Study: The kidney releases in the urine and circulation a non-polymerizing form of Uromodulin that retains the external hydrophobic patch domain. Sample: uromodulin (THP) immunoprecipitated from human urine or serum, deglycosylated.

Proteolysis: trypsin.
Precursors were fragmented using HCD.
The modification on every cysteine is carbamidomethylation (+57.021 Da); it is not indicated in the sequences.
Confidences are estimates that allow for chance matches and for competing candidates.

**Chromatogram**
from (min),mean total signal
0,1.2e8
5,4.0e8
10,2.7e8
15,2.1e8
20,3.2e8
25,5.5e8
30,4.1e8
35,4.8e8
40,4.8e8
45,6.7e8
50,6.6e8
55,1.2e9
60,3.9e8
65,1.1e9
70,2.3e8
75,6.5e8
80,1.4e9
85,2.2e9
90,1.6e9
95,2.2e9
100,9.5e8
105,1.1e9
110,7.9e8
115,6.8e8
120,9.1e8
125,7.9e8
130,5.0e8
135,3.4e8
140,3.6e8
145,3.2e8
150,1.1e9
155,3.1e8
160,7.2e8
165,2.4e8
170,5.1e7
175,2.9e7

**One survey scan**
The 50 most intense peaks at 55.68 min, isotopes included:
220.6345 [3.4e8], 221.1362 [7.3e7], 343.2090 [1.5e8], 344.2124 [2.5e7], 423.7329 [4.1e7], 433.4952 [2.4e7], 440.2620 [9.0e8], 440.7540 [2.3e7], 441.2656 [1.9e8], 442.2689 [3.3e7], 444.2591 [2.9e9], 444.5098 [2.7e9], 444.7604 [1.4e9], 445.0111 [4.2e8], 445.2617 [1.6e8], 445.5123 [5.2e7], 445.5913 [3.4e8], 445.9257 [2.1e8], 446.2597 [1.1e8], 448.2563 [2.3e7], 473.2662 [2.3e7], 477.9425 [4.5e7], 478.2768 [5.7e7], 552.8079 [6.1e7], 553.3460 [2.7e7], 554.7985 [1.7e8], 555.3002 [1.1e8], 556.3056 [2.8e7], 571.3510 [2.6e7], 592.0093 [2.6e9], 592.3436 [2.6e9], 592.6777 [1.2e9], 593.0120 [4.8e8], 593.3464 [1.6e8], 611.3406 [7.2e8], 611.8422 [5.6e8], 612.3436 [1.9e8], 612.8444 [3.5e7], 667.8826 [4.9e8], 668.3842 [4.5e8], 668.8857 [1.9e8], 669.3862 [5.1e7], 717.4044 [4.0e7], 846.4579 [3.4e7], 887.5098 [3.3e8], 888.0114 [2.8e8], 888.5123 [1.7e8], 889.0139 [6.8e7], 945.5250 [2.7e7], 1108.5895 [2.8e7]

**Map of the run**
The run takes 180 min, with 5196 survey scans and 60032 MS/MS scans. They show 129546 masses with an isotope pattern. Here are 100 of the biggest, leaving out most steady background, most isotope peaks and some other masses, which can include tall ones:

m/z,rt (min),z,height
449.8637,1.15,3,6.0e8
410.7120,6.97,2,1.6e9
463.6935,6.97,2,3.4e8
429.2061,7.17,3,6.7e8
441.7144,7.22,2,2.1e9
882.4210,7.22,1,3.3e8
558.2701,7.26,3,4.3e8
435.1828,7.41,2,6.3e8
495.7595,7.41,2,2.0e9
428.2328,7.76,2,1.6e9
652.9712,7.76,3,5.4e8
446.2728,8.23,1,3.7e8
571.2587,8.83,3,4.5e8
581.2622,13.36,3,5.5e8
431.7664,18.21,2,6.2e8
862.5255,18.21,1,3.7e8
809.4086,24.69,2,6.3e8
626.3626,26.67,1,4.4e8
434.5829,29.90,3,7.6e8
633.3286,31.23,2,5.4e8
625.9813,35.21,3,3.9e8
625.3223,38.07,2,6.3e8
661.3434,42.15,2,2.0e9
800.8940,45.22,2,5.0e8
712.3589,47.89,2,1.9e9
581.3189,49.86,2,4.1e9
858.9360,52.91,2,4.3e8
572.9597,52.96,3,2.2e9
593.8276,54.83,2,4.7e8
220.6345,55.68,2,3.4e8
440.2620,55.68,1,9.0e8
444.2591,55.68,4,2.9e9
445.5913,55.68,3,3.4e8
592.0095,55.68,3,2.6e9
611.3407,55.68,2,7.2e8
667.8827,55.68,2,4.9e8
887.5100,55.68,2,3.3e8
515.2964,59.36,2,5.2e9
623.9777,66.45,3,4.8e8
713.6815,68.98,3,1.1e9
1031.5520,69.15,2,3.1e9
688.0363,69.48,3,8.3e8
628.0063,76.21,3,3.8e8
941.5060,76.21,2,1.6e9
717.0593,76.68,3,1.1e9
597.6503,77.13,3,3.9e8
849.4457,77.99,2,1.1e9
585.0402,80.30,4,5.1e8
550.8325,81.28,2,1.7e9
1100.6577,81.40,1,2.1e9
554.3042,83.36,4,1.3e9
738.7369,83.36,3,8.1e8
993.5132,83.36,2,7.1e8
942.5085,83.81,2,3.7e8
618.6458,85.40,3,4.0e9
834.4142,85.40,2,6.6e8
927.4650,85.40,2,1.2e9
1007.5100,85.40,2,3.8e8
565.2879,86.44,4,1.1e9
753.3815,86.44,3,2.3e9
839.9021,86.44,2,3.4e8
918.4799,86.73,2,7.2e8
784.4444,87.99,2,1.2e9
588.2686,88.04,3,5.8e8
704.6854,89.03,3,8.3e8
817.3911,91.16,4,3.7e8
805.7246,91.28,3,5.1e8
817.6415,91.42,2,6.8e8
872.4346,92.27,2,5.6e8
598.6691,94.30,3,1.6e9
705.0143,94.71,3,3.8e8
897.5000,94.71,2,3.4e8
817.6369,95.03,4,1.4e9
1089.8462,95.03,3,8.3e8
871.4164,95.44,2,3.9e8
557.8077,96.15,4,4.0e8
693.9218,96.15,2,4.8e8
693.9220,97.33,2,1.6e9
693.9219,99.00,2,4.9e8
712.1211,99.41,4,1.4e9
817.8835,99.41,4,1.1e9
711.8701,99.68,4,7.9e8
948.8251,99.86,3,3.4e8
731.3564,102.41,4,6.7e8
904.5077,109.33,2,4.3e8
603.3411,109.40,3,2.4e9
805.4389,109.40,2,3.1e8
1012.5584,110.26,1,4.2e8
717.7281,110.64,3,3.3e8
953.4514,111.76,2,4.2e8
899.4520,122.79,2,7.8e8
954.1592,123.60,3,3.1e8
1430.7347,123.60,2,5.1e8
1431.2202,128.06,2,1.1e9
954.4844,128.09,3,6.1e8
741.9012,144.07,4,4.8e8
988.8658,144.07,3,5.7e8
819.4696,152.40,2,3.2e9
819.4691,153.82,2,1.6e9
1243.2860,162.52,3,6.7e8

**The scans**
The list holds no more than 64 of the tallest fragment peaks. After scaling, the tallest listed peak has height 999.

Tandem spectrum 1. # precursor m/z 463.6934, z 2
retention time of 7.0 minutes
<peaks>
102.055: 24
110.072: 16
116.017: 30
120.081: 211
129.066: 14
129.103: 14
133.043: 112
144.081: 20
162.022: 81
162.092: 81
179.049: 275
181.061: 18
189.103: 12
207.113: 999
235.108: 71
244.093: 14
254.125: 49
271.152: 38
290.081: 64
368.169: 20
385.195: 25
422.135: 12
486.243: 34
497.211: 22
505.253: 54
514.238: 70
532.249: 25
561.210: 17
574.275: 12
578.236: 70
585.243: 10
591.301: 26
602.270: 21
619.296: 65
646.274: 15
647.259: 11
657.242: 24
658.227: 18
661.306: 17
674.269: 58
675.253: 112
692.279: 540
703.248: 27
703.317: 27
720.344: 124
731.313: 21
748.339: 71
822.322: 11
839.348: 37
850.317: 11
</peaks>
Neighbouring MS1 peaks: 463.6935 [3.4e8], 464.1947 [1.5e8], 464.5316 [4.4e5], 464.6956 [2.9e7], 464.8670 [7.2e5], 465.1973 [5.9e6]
Proposed peptides:
1) SFNRNEC: confident, 99%
Fragment annotation: 102.055 -> E immonium, 120.081 -> F immonium, 133.043 -> C(cam) immonium, 179.049 -> y1, 207.113 -> a2, 235.108 -> b2, 244.093 -> internal-NE, 271.152 -> internal-NR, 290.081 -> y2-H2O, 385.195 -> internal-NRN, 422.135 -> y3, 505.253 -> b4, 514.238 -> internal-NRNE, 561.210 -> y4-NH3, 578.236 -> y4, 591.301 -> a5, 602.270 -> b5-NH3, 619.296 -> b5, 674.269 -> y5-H2O, 675.253 -> y5-NH3, 692.279 -> y5, 720.344 -> a6, 731.313 -> b6-NH3, 748.339 -> b6, 822.322 -> y6-NH3, 839.348 -> y6

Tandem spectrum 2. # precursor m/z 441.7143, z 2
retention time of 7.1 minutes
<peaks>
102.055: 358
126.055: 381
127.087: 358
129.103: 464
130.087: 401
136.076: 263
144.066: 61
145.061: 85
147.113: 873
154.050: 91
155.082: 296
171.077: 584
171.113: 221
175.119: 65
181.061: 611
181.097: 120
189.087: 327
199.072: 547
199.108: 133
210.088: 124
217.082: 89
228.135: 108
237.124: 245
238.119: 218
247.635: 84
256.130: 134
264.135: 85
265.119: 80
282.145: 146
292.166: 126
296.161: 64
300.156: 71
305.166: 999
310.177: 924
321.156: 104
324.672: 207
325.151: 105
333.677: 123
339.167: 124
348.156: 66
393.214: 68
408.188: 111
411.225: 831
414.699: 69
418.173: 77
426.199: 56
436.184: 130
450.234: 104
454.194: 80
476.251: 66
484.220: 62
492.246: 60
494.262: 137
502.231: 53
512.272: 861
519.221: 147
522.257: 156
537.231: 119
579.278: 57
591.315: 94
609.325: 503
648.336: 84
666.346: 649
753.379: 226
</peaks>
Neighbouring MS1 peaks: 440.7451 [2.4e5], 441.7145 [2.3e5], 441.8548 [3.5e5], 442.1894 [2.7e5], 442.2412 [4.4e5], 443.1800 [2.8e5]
Proposed peptides:
1) ESGPTTYK: confident, 99%
Protein: Immunoglobulin heavy constant mu (IGHM, P01871) (or a close relative)
Fragment annotation: 102.055 -> a1, 127.087 -> internal-GP-CO, 129.103 -> y1-H2O, 130.087 -> y1-NH3, 136.076 -> Y immonium, 145.061 -> internal-SG, 147.113 -> y1, 155.082 -> internal-GP, 171.113 -> internal-PT-CO, 181.097 -> internal-PT-H2O, 189.087 -> a2, 199.072 -> b2-H2O, 199.108 -> internal-PT, 217.082 -> b2, 237.124 -> internal-TY-CO, 238.119 -> internal-GPT-H2O, 247.635 -> y4-H2O 2+, 256.130 -> internal-GPT, 265.119 -> internal-TY, 282.145 -> internal-PTT-H2O, 292.166 -> y2-H2O, 296.161 -> y5-H2O 2+, 300.156 -> internal-PTT, 305.166 -> y5 2+, 310.177 -> y2, 324.672 -> y6-H2O 2+, 333.677 -> y6 2+, 393.214 -> y3-H2O, 411.225 -> y3, 454.194 -> b5-H2O, 494.262 -> y4-H2O, 512.272 -> y4, 591.315 -> y5-H2O, 609.325 -> y5, 648.336 -> y6-H2O, 666.346 -> y6, 753.379 -> y7

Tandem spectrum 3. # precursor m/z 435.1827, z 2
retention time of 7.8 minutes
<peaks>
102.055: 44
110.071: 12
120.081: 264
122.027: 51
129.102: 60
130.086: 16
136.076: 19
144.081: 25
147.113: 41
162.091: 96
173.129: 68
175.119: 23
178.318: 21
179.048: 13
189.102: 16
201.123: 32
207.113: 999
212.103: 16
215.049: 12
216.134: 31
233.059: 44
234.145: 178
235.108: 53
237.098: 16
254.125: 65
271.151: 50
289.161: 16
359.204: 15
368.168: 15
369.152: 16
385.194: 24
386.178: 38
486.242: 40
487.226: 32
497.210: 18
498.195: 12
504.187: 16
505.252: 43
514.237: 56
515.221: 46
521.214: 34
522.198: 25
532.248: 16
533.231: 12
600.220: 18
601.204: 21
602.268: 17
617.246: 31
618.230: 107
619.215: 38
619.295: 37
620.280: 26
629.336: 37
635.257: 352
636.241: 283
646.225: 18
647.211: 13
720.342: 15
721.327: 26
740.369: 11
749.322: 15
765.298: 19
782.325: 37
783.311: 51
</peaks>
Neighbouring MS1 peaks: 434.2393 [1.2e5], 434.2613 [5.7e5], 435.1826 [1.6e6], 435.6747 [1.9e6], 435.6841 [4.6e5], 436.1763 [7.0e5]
Proposed peptides:
1) SFNRGEC: probable, 95%
Protein: Immunoglobulin kappa light chain (P0DOX7) (or a close relative)
Fragment annotation: 102.055 -> E immonium, 120.081 -> F immonium, 179.048 -> y1, 207.113 -> a2, 235.108 -> b2, 271.151 -> internal-NR, 504.187 -> y4-NH3, 505.252 -> b4, 521.214 -> y4, 617.246 -> y5-H2O, 618.230 -> y5-NH3, 635.257 -> y5, 765.298 -> y6-NH3, 782.325 -> y6

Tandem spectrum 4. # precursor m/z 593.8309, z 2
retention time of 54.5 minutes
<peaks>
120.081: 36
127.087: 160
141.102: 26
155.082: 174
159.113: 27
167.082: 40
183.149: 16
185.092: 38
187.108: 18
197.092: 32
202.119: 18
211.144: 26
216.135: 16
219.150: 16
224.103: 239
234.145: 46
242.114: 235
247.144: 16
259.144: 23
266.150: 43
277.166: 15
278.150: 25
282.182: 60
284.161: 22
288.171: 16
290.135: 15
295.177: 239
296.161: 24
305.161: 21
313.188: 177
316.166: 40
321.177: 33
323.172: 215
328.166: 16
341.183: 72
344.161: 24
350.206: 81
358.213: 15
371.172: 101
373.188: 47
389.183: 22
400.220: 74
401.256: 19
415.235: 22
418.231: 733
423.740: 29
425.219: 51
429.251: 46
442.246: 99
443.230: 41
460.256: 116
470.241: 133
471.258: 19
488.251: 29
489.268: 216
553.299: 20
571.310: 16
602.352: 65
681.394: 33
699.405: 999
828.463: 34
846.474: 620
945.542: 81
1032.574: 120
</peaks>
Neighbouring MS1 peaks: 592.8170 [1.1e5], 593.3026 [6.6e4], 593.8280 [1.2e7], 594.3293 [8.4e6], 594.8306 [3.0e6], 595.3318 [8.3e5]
Proposed peptides:
1) GPSVFPLAPSSK: probable, 90%
Protein: Immunoglobulin gamma-1 heavy chain (P0DOX5) (or a close relative)
Fragment annotation: 120.081 -> F immonium, 127.087 -> a2, 155.082 -> b2, 159.113 -> internal-SV-CO, 167.082 -> internal-PS-H2O, 183.149 -> internal-PL-CO, 185.092 -> internal-PS, 187.108 -> internal-SV, 211.144 -> internal-PL, 216.135 -> y2-H2O, 219.150 -> internal-VF-CO, 224.103 -> b3-H2O, 234.145 -> y2, 242.114 -> b3, 247.144 -> internal-VF, 266.150 -> internal-PSV-H2O, 282.182 -> internal-PLA, 284.161 -> internal-PSV, 313.188 -> a4, 321.177 -> y3, 323.172 -> b4-H2O, 341.183 -> b4, 350.206 -> y7 2+, 358.213 -> internal-FPL, 400.220 -> y4-H2O, 418.231 -> y4, 423.740 -> y8 2+, 429.251 -> internal-FPLA, 460.256 -> a5, 470.241 -> b5-H2O, 471.258 -> y5-H2O, 488.251 -> b5, 489.268 -> y5, 553.299 -> internal-PLAPSS, 602.352 -> y6, 681.394 -> y7-H2O, 699.405 -> y7, 828.463 -> y8-H2O, 846.474 -> y8, 945.542 -> y9, 1032.574 -> y10

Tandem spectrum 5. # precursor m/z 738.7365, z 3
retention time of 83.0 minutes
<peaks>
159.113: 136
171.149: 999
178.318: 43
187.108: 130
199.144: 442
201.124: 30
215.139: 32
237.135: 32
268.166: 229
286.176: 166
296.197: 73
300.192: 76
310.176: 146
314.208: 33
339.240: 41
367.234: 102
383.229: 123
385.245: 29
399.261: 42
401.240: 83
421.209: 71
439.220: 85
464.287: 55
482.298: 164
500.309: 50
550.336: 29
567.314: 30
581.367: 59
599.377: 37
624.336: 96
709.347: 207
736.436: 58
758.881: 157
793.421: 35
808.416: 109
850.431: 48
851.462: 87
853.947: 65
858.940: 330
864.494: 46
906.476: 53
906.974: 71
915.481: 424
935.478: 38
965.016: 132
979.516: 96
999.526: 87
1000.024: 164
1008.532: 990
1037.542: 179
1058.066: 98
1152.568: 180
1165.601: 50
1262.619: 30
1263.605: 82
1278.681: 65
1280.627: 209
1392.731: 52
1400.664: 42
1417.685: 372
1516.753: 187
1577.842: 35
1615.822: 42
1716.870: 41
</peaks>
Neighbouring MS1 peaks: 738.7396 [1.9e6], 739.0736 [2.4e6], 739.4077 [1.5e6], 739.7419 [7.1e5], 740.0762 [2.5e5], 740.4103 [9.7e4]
Proposed peptides:
1) VVSVLTVVHQDWLNGKEYK: confident, 99%
Protein: Immunoglobulin heavy constant gamma 2 (IGHG2, P01859)
Fragment annotation: 159.113 -> internal-VS-CO, 171.149 -> a2, 187.108 -> internal-VS, 199.144 -> b2, 201.124 -> internal-TV, 215.139 -> internal-LT, 237.135 -> internal-VH, 268.166 -> b3-H2O, 286.176 -> b3, 296.197 -> internal-VLT-H2O, 300.192 -> internal-SVL, 310.176 -> y2, 314.208 -> internal-VLT, 367.234 -> b4-H2O, 385.245 -> b4, 399.261 -> internal-VSVL, 401.240 -> internal-SVLT, 421.209 -> y3-H2O, 439.220 -> y3, 567.314 -> y4, 581.367 -> b6-H2O, 599.377 -> b6, 624.336 -> y5, 709.347 -> y11 2+, 758.881 -> y12 2+, 808.416 -> y13 2+, 850.431 -> y14-NH3 2+, 851.462 -> y7, 858.940 -> y14 2+, 906.476 -> y15-H2O 2+, 906.974 -> y15-NH3 2+, 915.481 -> y15 2+, 965.016 -> y16 2+, 999.526 -> y17-H2O 2+, 1000.024 -> y17-NH3 2+, 1008.532 -> y17 2+, 1037.542 -> y8, 1058.066 -> y18 2+, 1152.568 -> y9, 1262.619 -> y10-H2O, 1263.605 -> y10-NH3, 1280.627 -> y10, 1400.664 -> y11-NH3, 1417.685 -> y11, 1516.753 -> y12, 1615.822 -> y13, 1716.870 -> y14

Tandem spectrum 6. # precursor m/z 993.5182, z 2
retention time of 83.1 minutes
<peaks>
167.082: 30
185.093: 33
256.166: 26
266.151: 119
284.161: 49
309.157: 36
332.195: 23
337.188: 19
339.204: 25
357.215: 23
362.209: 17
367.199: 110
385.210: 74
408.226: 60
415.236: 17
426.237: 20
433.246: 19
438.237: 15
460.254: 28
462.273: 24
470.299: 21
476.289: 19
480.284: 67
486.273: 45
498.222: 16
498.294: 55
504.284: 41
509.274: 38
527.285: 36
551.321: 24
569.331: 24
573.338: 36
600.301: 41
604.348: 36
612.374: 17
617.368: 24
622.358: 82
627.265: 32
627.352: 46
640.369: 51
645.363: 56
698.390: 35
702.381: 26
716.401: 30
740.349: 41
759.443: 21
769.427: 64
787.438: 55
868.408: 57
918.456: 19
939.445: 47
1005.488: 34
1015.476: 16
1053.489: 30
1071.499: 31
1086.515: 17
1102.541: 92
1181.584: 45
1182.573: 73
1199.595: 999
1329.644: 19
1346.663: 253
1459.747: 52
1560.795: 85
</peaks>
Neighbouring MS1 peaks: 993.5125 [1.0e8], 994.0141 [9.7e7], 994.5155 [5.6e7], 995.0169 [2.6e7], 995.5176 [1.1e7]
Proposed peptides:
1) AAPSVTLFPPSSEELQANK: confident, 99%
Protein: Immunoglobulin lambda constant 2 (IGLC2, P0DOY2) (or a close relative)
Fragment annotation: 167.082 -> internal-PS-H2O, 185.093 -> internal-PS, 266.151 -> internal-PSV-H2O, 284.161 -> internal-PSV, 309.157 -> b4-H2O, 332.195 -> y3, 362.209 -> internal-TLF, 385.210 -> internal-PSVT, 408.226 -> b5-H2O, 426.237 -> b5, 460.254 -> y4, 498.222 -> internal-PPSSE, 498.294 -> internal-PSVTL, 509.274 -> b6-H2O, 527.285 -> b6, 573.338 -> y5, 600.301 -> y11 2+, 612.374 -> a7, 622.358 -> b7-H2O, 627.265 -> internal-PPSSEE, 640.369 -> b7, 645.363 -> internal-PSVTLF, 702.381 -> y6, 759.443 -> a8, 769.427 -> b8-H2O, 787.438 -> b8, 918.456 -> y8, 1005.488 -> y9, 1102.541 -> y10, 1181.584 -> y11-H2O, 1182.573 -> y11-NH3, 1199.595 -> y11, 1329.644 -> y12-NH3, 1346.663 -> y12, 1459.747 -> y13, 1560.795 -> y14

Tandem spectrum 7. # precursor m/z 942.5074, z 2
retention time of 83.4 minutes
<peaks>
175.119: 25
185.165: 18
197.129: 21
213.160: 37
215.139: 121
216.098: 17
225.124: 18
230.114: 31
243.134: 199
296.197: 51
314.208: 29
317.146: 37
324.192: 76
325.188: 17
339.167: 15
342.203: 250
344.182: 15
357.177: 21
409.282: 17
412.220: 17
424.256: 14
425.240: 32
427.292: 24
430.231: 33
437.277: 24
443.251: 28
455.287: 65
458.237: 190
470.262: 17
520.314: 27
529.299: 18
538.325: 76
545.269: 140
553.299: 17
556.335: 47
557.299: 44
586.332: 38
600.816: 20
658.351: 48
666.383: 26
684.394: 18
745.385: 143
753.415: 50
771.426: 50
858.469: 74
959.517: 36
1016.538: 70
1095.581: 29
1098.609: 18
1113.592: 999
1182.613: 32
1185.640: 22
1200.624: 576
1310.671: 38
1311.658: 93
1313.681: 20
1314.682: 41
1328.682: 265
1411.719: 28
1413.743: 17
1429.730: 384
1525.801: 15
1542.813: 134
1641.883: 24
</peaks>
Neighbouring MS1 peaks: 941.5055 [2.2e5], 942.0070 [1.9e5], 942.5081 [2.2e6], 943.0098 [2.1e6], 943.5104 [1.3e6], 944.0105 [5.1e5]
Proposed peptides:
1) EIVLTQSPGTLSLSPGER: confident, 99%
Protein: Immunoglobulin kappa variable 3-20 (IGKV3-20, P01619)
Fragment annotation: 175.119 -> y1, 185.165 -> internal-IV-CO, 213.160 -> internal-IV, 215.139 -> a2, 216.098 -> internal-QS, 225.124 -> b2-H2O, 230.114 -> internal-TQ, 243.134 -> b2, 314.208 -> a3, 317.146 -> internal-TQS, 324.192 -> b3-H2O, 342.203 -> b3, 427.292 -> a4, 430.231 -> internal-LTQS, 437.277 -> b4-H2O, 455.287 -> b4, 458.237 -> y4, 538.325 -> b5-H2O, 545.269 -> y5, 556.335 -> b5, 557.299 -> y11 2+, 600.816 -> y12 2+, 658.351 -> y6, 666.383 -> b6-H2O, 684.394 -> b6, 745.385 -> y7, 753.415 -> b7-H2O, 771.426 -> b7, 858.469 -> y8, 959.517 -> y9, 1016.538 -> y10, 1095.581 -> y11-H2O, 1113.592 -> y11, 1182.613 -> y12-H2O, 1200.624 -> y12, 1310.671 -> y13-H2O, 1311.658 -> y13-NH3, 1328.682 -> y13, 1411.719 -> y14-H2O, 1429.730 -> y14, 1525.801 -> y15-NH3, 1542.813 -> y15, 1641.883 -> y16

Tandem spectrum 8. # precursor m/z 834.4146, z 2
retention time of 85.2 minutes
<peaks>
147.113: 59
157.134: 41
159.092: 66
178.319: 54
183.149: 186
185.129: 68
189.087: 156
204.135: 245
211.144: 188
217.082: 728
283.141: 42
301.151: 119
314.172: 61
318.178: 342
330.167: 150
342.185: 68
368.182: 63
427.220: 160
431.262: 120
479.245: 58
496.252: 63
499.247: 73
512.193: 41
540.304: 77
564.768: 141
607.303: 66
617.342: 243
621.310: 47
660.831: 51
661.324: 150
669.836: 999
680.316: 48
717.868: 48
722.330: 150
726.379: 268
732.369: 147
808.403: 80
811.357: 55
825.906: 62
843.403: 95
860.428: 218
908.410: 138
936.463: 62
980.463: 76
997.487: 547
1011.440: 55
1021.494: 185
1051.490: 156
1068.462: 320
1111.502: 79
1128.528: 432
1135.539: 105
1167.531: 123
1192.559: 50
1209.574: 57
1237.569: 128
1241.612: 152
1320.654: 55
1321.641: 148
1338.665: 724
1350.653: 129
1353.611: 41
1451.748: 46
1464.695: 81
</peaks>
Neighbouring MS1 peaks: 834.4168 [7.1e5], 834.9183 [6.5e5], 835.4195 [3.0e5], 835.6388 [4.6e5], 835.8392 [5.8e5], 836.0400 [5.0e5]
Proposed peptides:
1) SELPIMHQDWLNGK: confident, 99%
Fragment annotation: 147.113 -> y1, 159.092 -> W immonium, 183.149 -> internal-LP-CO, 189.087 -> a2, 204.135 -> y2, 211.144 -> internal-LP, 217.082 -> b2, 301.151 -> y3-NH3, 318.178 -> y3, 330.167 -> b3, 342.185 -> internal-PIM, 427.220 -> b4, 431.262 -> y4, 479.245 -> internal-PIMH, 499.247 -> y8 2+, 512.193 -> internal-MHQD, 540.304 -> b5, 564.768 -> y9 2+, 607.303 -> internal-PIMHQ, 617.342 -> y5, 621.310 -> y10 2+, 660.831 -> y11-H2O 2+, 661.324 -> y11-NH3 2+, 669.836 -> y11 2+, 717.868 -> y12-NH3 2+, 722.330 -> internal-PIMHQD, 726.379 -> y12 2+, 732.369 -> y6, 808.403 -> b7, 825.906 -> prec-NH3 2+, 843.403 -> y7-NH3, 860.428 -> y7, 936.463 -> b8, 980.463 -> y8-NH3, 997.487 -> y8, 1051.490 -> b9, 1111.502 -> y9-NH3, 1128.528 -> y9, 1209.574 -> a10, 1237.569 -> b10, 1241.612 -> y10, 1320.654 -> y11-H2O, 1321.641 -> y11-NH3, 1338.665 -> y11, 1350.653 -> b11, 1451.748 -> y12, 1464.695 -> b12

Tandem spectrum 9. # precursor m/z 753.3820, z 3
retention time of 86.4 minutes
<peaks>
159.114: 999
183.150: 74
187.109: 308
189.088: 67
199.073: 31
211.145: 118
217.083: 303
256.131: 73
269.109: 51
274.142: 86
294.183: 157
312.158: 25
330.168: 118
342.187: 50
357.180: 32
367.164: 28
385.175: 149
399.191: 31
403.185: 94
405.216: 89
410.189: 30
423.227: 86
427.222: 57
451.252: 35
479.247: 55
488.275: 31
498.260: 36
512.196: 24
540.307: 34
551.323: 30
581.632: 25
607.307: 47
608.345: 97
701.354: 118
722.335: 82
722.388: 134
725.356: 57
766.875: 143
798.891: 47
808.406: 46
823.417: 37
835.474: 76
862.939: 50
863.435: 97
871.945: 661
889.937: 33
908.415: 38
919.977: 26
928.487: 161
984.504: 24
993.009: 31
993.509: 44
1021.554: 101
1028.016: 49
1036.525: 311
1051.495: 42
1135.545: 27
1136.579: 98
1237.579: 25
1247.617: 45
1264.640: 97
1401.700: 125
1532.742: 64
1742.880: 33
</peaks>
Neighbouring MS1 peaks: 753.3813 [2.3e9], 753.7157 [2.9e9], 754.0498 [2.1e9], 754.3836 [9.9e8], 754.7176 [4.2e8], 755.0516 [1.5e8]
Proposed peptides:
1) SVSELPIMHQDWLNGKEFK: confident, 99%
Fragment annotation: 159.114 -> a2, 183.150 -> internal-LP-CO, 187.109 -> b2, 189.088 -> internal-SE-CO, 199.073 -> internal-SE-H2O, 211.145 -> internal-LP, 217.083 -> internal-SE, 256.131 -> b3-H2O, 269.109 -> internal-MH, 274.142 -> b3, 294.183 -> y2, 312.158 -> internal-SEL-H2O, 330.168 -> internal-SEL, 342.187 -> internal-PIM, 385.175 -> b4-H2O, 403.185 -> b4, 405.216 -> y3-H2O, 423.227 -> y3, 427.222 -> internal-SELP, 479.247 -> internal-PIMH, 498.260 -> b5-H2O, 512.196 -> internal-MHQD, 551.323 -> y4, 607.307 -> internal-PIMHQ, 608.345 -> y5, 701.354 -> y11 2+, 722.335 -> internal-PIMHQD, 722.388 -> y6, 766.875 -> y12 2+, 823.417 -> y13 2+, 835.474 -> y7, 862.939 -> y14-H2O 2+, 863.435 -> y14-NH3 2+, 871.945 -> y14 2+, 919.977 -> y15-NH3 2+, 928.487 -> y15 2+, 984.504 -> y16-NH3 2+, 993.009 -> y16 2+, 993.509 -> y16 2+ isotope, 1021.554 -> y8, 1028.016 -> y17-NH3 2+, 1036.525 -> y17 2+, 1136.579 -> y9, 1247.617 -> y10-NH3, 1264.640 -> y10, 1401.700 -> y11, 1532.742 -> y12, 1742.880 -> y14

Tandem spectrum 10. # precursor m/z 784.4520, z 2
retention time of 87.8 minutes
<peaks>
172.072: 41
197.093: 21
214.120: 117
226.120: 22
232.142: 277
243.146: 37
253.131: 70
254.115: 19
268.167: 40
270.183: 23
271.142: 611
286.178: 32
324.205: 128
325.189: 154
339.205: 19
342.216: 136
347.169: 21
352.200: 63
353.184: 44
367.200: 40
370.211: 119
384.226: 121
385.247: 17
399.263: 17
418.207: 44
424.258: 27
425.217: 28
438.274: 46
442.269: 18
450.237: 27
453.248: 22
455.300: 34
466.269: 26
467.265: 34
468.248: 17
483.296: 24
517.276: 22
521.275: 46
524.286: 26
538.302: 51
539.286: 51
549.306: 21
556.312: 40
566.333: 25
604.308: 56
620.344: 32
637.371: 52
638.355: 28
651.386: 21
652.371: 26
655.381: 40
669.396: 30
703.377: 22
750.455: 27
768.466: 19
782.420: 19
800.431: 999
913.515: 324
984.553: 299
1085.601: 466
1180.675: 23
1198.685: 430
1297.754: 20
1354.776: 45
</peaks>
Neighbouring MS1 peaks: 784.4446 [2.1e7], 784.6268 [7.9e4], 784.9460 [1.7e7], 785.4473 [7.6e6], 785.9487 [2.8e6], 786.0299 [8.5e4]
Proposed peptides:
1) VNGVLTALPVSVADGR: probable, 90%
Protein: IgGFc-binding protein (FCGBP, Q9Y6R7)
Fragment annotation: 172.072 -> internal-NG, 197.093 -> b2-NH3, 214.120 -> b2, 232.142 -> y2, 243.146 -> a3, 253.131 -> b3-H2O, 254.115 -> b3-NH3, 268.167 -> internal-LTA-H2O, 270.183 -> internal-GVL, 271.142 -> b3, 286.178 -> internal-LTA, 342.216 -> a4, 347.169 -> y3, 352.200 -> b4-H2O, 353.184 -> b4-NH3, 370.211 -> b4, 384.226 -> internal-NGVL, 385.247 -> internal-VLTA, 399.263 -> internal-LTAL, 418.207 -> y4, 455.300 -> a5, 466.269 -> b5-NH3, 483.296 -> b5, 517.276 -> y5, 566.333 -> b6-H2O, 604.308 -> y6, 637.371 -> b7-H2O, 638.355 -> b7-NH3, 655.381 -> b7, 703.377 -> y7, 750.455 -> b8-H2O, 768.466 -> b8, 782.420 -> y8-H2O, 800.431 -> y8, 913.515 -> y9, 984.553 -> y10, 1085.601 -> y11, 1180.675 -> y12-H2O, 1198.685 -> y12, 1297.754 -> y13, 1354.776 -> y14

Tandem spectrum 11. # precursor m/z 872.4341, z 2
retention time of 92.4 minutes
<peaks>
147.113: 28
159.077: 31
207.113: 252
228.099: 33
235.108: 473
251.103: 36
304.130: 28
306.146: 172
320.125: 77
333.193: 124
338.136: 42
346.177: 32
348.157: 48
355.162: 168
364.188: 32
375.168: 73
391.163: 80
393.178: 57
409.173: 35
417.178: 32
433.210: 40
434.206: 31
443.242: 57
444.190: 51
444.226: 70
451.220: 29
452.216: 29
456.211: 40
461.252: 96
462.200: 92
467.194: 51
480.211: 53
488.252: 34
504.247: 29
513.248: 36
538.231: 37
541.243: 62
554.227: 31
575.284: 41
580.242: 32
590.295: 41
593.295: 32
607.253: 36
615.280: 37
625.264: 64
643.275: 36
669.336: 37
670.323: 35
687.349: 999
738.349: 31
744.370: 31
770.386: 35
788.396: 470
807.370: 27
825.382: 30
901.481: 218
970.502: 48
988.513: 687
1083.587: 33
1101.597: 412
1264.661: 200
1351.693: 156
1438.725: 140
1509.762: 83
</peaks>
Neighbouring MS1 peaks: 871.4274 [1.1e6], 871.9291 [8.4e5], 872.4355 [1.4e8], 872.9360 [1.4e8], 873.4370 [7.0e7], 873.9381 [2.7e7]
Proposed peptides:
1) YAASSYLSLTPEQWK: confident, 99%
Protein: Immunoglobulin lambda-1 light chain (P0DOX8) (or a close relative)
Fragment annotation: 147.113 -> y1, 159.077 -> internal-AS, 207.113 -> a2, 235.108 -> b2, 251.103 -> internal-SY, 306.146 -> b3, 320.125 -> internal-SSY-H2O, 333.193 -> y2, 338.136 -> internal-SSY, 346.177 -> internal-SYL-H2O, 355.162 -> internal-PEQ, 364.188 -> internal-SYL, 375.168 -> b4-H2O, 393.178 -> b4, 409.173 -> internal-ASSY, 443.242 -> y3-H2O, 444.190 -> internal-EQW, 444.226 -> y3-NH3, 451.220 -> internal-SSYL, 452.216 -> a5, 456.211 -> internal-TPEQ, 461.252 -> y3, 462.200 -> b5-H2O, 480.211 -> b5, 541.243 -> internal-PEQW, 590.295 -> y4, 615.280 -> a6, 625.264 -> b6-H2O, 643.275 -> b6, 669.336 -> y5-H2O, 670.323 -> y5-NH3, 687.349 -> y5, 738.349 -> b7-H2O, 770.386 -> y6-H2O, 788.396 -> y6, 825.382 -> b8-H2O, 901.481 -> y7, 970.502 -> y8-H2O, 988.513 -> y8, 1083.587 -> y9-H2O, 1101.597 -> y9, 1264.661 -> y10, 1351.693 -> y11, 1438.725 -> y12, 1509.762 -> y13

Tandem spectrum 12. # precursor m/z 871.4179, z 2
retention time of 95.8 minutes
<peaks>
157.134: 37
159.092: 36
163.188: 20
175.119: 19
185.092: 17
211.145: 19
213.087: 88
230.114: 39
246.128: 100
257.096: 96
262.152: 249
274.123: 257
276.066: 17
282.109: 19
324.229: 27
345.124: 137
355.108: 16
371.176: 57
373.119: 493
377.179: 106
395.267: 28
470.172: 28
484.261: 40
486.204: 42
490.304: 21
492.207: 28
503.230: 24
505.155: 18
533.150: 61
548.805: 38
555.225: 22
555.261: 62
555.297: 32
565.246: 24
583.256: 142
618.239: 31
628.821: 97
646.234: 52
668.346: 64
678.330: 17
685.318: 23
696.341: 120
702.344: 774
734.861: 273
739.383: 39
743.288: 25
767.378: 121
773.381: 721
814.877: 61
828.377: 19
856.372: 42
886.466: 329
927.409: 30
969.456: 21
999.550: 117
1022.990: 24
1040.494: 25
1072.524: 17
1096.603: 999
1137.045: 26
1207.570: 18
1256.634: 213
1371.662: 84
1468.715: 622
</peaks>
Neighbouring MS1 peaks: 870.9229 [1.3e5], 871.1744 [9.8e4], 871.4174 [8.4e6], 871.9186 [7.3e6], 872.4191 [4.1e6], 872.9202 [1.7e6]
Proposed peptides:
1) LCPDCPLLAPLN[Deamidated]DSR: confident, 99%
Protein: Alpha-2-HS-glycoprotein (AHSG, P12763, Bos taurus), a common contaminant
Fragment annotation: 175.119 -> y1, 185.092 -> internal-PD-CO, 211.145 -> internal-PL, 213.087 -> internal-PD, 246.128 -> a2, 262.152 -> y2, 274.123 -> b2, 276.066 -> internal-DC, 324.229 -> internal-PLL, 371.176 -> b3, 373.119 -> internal-CPD, 377.179 -> y3, 395.267 -> internal-PLLA, 470.172 -> internal-PDCP, 484.261 -> internal-CPLL, 486.204 -> b4, 492.207 -> y4, 533.150 -> internal-CPDC, 548.805 -> y10 2+, 583.256 -> internal-PDCPL, 618.239 -> a5, 628.821 -> y11 2+, 646.234 -> b5, 685.318 -> y6-NH3, 696.341 -> internal-PDCPLL, 702.344 -> y6, 734.861 -> y13 2+, 743.288 -> b6, 773.381 -> y7, 814.877 -> y14 2+, 828.377 -> a7, 856.372 -> b7, 886.466 -> y8, 969.456 -> b8, 999.550 -> y9, 1040.494 -> b9, 1096.603 -> y10, 1256.634 -> y11, 1371.662 -> y12, 1468.715 -> y13

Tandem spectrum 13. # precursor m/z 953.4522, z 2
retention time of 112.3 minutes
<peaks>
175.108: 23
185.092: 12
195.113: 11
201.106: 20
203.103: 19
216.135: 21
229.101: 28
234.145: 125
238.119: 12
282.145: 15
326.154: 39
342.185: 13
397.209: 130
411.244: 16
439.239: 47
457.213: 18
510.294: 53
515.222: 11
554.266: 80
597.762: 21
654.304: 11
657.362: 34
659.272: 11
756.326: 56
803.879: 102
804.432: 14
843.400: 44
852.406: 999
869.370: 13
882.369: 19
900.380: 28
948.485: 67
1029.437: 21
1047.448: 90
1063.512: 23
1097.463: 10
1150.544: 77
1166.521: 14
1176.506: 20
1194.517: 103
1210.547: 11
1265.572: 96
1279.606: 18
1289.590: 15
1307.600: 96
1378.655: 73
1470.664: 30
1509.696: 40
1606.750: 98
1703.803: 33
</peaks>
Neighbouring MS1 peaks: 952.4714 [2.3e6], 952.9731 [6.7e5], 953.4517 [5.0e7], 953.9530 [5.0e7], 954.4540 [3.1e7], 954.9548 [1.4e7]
Proposed peptides:
1) TTPPMLDSDGSFFLYSK: confident, 99%
Protein: Immunoglobulin heavy constant gamma 3 (IGHG3, P01860) (or a close relative)
Fragment annotation: 175.108 -> a2, 185.092 -> b2-H2O, 195.113 -> internal-PP, 201.106 -> internal-PM-CO, 203.103 -> b2, 216.135 -> y2-H2O, 229.101 -> internal-PM, 234.145 -> y2, 282.145 -> b3-H2O, 326.154 -> internal-PPM, 342.185 -> internal-PML, 397.209 -> b4, 439.239 -> internal-PPML, 457.213 -> internal-PMLD, 510.294 -> y4, 554.266 -> internal-PPMLD, 657.362 -> y5, 659.272 -> internal-PMLDSD, 803.879 -> y14 2+, 804.432 -> y6, 843.400 -> b8, 852.406 -> y15 2+, 948.485 -> y8, 1063.512 -> y9, 1150.544 -> y10, 1265.572 -> y11, 1378.655 -> y12, 1509.696 -> b14, 1606.750 -> y14, 1703.803 -> y15

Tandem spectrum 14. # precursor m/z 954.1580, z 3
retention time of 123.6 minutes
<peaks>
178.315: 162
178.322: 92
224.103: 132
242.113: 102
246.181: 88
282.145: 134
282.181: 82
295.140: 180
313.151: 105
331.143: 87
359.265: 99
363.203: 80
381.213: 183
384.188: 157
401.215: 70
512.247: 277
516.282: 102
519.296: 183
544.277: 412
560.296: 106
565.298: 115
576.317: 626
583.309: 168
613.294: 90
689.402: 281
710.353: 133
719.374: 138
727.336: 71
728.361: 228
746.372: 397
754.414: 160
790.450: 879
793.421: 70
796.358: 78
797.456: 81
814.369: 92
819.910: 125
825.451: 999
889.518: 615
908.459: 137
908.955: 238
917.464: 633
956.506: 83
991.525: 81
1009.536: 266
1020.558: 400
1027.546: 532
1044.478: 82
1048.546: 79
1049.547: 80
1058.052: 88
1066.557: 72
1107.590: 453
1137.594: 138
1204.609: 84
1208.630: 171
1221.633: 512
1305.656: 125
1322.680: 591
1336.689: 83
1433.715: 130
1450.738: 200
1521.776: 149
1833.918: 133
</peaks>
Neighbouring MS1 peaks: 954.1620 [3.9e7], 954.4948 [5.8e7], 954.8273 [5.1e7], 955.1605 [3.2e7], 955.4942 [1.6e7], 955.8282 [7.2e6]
Proposed peptides:
1) TTPPSVYPLAPGSAAQTNSMVTLGCLVK: confident, 99%
Fragment annotation: 224.103 -> internal-PGS-H2O, 242.113 -> internal-PGS, 246.181 -> y2, 282.145 -> b3-H2O, 282.181 -> internal-PLA, 313.151 -> internal-APGS, 331.143 -> internal-LGC, 359.265 -> y3, 381.213 -> internal-PPSV, 384.188 -> internal-PGSAA, 512.247 -> internal-PGSAAQ, 519.296 -> y4, 544.277 -> internal-PPSVY, 565.298 -> b6-H2O, 576.317 -> y5, 583.309 -> b6, 689.402 -> y6, 728.361 -> b7-H2O, 746.372 -> b7, 790.450 -> y7, 889.518 -> y8, 908.459 -> y18-H2O 2+, 908.955 -> y18-NH3 2+, 917.464 -> y18 2+, 956.506 -> b9, 1020.558 -> y9, 1027.546 -> b10, 1049.547 -> y21-NH3 2+, 1058.052 -> y21 2+, 1107.590 -> y10, 1204.609 -> y11-NH3, 1221.633 -> y11, 1305.656 -> y12-NH3, 1322.680 -> y12, 1433.715 -> y13-NH3, 1450.738 -> y13, 1521.776 -> y14, 1833.918 -> y18

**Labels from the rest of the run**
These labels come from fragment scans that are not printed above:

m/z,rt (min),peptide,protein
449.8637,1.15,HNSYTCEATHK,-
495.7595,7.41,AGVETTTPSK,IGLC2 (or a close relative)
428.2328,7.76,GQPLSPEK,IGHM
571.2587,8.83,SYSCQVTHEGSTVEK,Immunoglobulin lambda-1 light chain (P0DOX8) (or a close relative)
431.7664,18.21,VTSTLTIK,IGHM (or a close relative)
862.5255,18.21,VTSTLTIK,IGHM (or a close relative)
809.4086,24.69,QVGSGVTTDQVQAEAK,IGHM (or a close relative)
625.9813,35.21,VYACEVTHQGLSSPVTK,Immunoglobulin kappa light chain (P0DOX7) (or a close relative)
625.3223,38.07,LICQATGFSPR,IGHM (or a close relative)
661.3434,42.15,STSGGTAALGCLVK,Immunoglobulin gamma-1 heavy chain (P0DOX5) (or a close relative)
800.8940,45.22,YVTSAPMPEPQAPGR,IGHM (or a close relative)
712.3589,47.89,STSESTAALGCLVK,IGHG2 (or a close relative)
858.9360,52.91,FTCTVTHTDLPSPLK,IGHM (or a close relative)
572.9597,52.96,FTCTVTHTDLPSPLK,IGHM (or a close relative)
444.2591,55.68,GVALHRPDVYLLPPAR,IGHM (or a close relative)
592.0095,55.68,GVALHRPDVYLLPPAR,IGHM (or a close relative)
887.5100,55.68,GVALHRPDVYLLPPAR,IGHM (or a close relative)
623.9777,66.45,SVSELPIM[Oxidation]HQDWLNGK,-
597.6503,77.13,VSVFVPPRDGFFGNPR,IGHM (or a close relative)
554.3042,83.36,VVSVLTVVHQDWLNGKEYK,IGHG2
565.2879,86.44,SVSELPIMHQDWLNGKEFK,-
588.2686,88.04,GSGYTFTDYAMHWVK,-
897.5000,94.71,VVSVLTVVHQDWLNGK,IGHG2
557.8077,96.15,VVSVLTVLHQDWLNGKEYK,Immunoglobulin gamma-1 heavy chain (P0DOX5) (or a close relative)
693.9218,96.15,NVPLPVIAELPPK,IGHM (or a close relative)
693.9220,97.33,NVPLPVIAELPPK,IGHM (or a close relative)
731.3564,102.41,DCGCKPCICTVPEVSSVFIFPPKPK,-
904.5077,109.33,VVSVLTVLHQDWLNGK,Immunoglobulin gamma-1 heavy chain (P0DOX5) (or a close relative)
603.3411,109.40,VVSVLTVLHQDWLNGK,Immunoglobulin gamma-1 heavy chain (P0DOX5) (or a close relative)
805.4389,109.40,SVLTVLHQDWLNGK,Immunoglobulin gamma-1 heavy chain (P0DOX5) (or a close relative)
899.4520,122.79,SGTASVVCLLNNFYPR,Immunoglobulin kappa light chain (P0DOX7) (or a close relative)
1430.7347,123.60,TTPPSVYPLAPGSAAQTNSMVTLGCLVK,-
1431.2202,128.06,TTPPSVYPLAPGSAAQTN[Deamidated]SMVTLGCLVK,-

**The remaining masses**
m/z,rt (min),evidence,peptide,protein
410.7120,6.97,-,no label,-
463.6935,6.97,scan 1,SFNRNEC,-
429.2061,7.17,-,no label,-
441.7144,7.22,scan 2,ESGPTTYK,IGHM (or a close relative)
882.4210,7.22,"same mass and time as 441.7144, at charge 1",ESGPTTYK,IGHM (or a close relative)
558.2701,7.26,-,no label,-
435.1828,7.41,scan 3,SFNRGEC,Immunoglobulin kappa light chain (P0DOX7) (or a close relative)
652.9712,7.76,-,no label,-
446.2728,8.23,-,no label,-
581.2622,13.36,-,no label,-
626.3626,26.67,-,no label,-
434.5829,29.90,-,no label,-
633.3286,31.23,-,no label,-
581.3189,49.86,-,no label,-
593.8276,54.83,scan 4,GPSVFPLAPSSK,Immunoglobulin gamma-1 heavy chain (P0DOX5) (or a close relative)
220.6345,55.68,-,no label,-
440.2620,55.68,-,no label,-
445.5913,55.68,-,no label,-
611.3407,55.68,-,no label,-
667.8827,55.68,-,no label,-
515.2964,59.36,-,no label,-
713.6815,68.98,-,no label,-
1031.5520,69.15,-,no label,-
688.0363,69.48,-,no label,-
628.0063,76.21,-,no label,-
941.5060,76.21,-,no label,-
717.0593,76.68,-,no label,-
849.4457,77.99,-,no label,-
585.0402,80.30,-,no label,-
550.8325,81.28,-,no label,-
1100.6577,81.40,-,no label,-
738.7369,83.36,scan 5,VVSVLTVVHQDWLNGKEYK,IGHG2
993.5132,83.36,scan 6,AAPSVTLFPPSSEELQANK,IGLC2 (or a close relative)
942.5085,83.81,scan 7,EIVLTQSPGTLSLSPGER,IGKV3-20
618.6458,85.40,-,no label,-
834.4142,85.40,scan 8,SELPIMHQDWLNGK,-
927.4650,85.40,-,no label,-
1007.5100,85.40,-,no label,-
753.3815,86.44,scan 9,SVSELPIMHQDWLNGKEFK,-
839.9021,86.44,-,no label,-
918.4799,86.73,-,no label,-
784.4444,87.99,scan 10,VNGVLTALPVSVADGR,FCGBP
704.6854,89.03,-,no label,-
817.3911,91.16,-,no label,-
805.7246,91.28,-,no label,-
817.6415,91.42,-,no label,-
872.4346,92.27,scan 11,YAASSYLSLTPEQWK,Immunoglobulin lambda-1 light chain (P0DOX8) (or a close relative)
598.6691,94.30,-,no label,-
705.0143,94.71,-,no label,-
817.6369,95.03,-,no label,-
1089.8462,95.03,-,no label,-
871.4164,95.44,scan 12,LCPDCPLLAPLN[Deamidated]DSR,"AHSG of Bos taurus, a contaminant"
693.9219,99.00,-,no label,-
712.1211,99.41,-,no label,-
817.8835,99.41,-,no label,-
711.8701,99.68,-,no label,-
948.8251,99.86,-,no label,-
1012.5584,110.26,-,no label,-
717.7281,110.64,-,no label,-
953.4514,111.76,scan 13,TTPPMLDSDGSFFLYSK,IGHG3 (or a close relative)
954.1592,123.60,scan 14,TTPPSVYPLAPGSAAQTNSMVTLGCLVK,-
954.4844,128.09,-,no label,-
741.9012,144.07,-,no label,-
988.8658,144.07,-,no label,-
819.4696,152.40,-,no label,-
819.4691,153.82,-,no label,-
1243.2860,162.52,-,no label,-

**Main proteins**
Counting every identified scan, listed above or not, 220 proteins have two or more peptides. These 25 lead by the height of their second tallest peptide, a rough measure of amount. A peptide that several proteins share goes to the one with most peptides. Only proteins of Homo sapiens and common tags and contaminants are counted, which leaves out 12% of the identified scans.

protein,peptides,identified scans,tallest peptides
"Immunoglobulin heavy constant mu (IGHM, P01871)",133,1325,2.6e9 2.1e9 1.6e9
Immunoglobulin gamma-1 heavy chain (P0DOX5),91,673,2.0e9 1.3e9 4.7e8
"Immunoglobulin heavy constant gamma 2 (IGHG2, P01859)",33,293,1.9e9 1.3e9 3.4e8
"Immunoglobulin lambda constant 2 (IGLC2, P0DOY2) (or a close relative)",8,26,2.0e9 7.1e8 1.3e6
Immunoglobulin kappa light chain (P0DOX7),35,233,7.8e8 6.3e8 3.9e8
Immunoglobulin lambda-1 light chain (P0DOX8),35,116,5.6e8 4.5e8 1.2e8
"Immunoglobulin heavy constant gamma 3 (IGHG3, P01860)",22,174,4.2e8 3.9e8 2.0e8
"Immunoglobulin heavy constant alpha 1 (IGHA1, P01876)",34,283,6.9e8 2.7e8 2.1e8
"CD5 antigen-like (CD5L, O43866)",35,197,2.9e8 2.6e8 1.2e8
"Immunoglobulin heavy constant gamma 4 (IGHG4, P01861)",16,79,2.9e8 1.5e8 8.0e7
"Albumin (ALB, P02768)",83,247,1.7e8 1.4e8 7.4e7
"Alpha-2-HS-glycoprotein (AHSG, P12763, Bos taurus), a common contaminant",22,130,3.9e8 1.0e8 5.2e7
"IgGFc-binding protein (FCGBP, Q9Y6R7)",172,676,1.2e9 9.1e7 7.5e7
"Immunoglobulin J chain (JCHAIN, P01591)",15,87,1.1e9 8.9e7 7.1e7
"Alpha-1-antitrypsin (SERPINA1, P01009)",46,155,2.7e8 6.6e7 5.7e7
"Haptoglobin-related protein (HPR, P00739)",42,157,1.0e8 6.5e7 4.8e7
Immunoglobulin mu heavy chain (P0DOX6),19,282,6.8e7 4.8e7 1.6e7
"Clusterin (CLU, P10909)",34,63,6.2e7 3.3e7 1.5e7
"Albumin (ALB, P02769, Bos taurus), a common contaminant",54,129,3.3e7 2.8e7 2.7e7
"Alpha-2-macroglobulin (A2M, Q7SIH1, Bos taurus), a common contaminant",77,193,5.8e7 2.4e7 2.3e7
"Immunoglobulin kappa variable 3-11 (IGKV3-11, P04433)",8,20,1.8e8 2.3e7 7.3e6
"Immunoglobulin kappa variable 3-20 (IGKV3-20, P01619)",5,24,3.7e8 2.1e7 1.8e7
"Immunoglobulin kappa variable 4-1 (IGKV4-1, P06312)",4,22,9.5e7 2.1e7 7.5e6
"Complement C3 (C3, P01024)",91,158,3.0e7 1.8e7 1.2e7
Immunoglobulin alpha-2 heavy chain (P0DOX2),15,54,3.6e7 1.8e7 1.5e7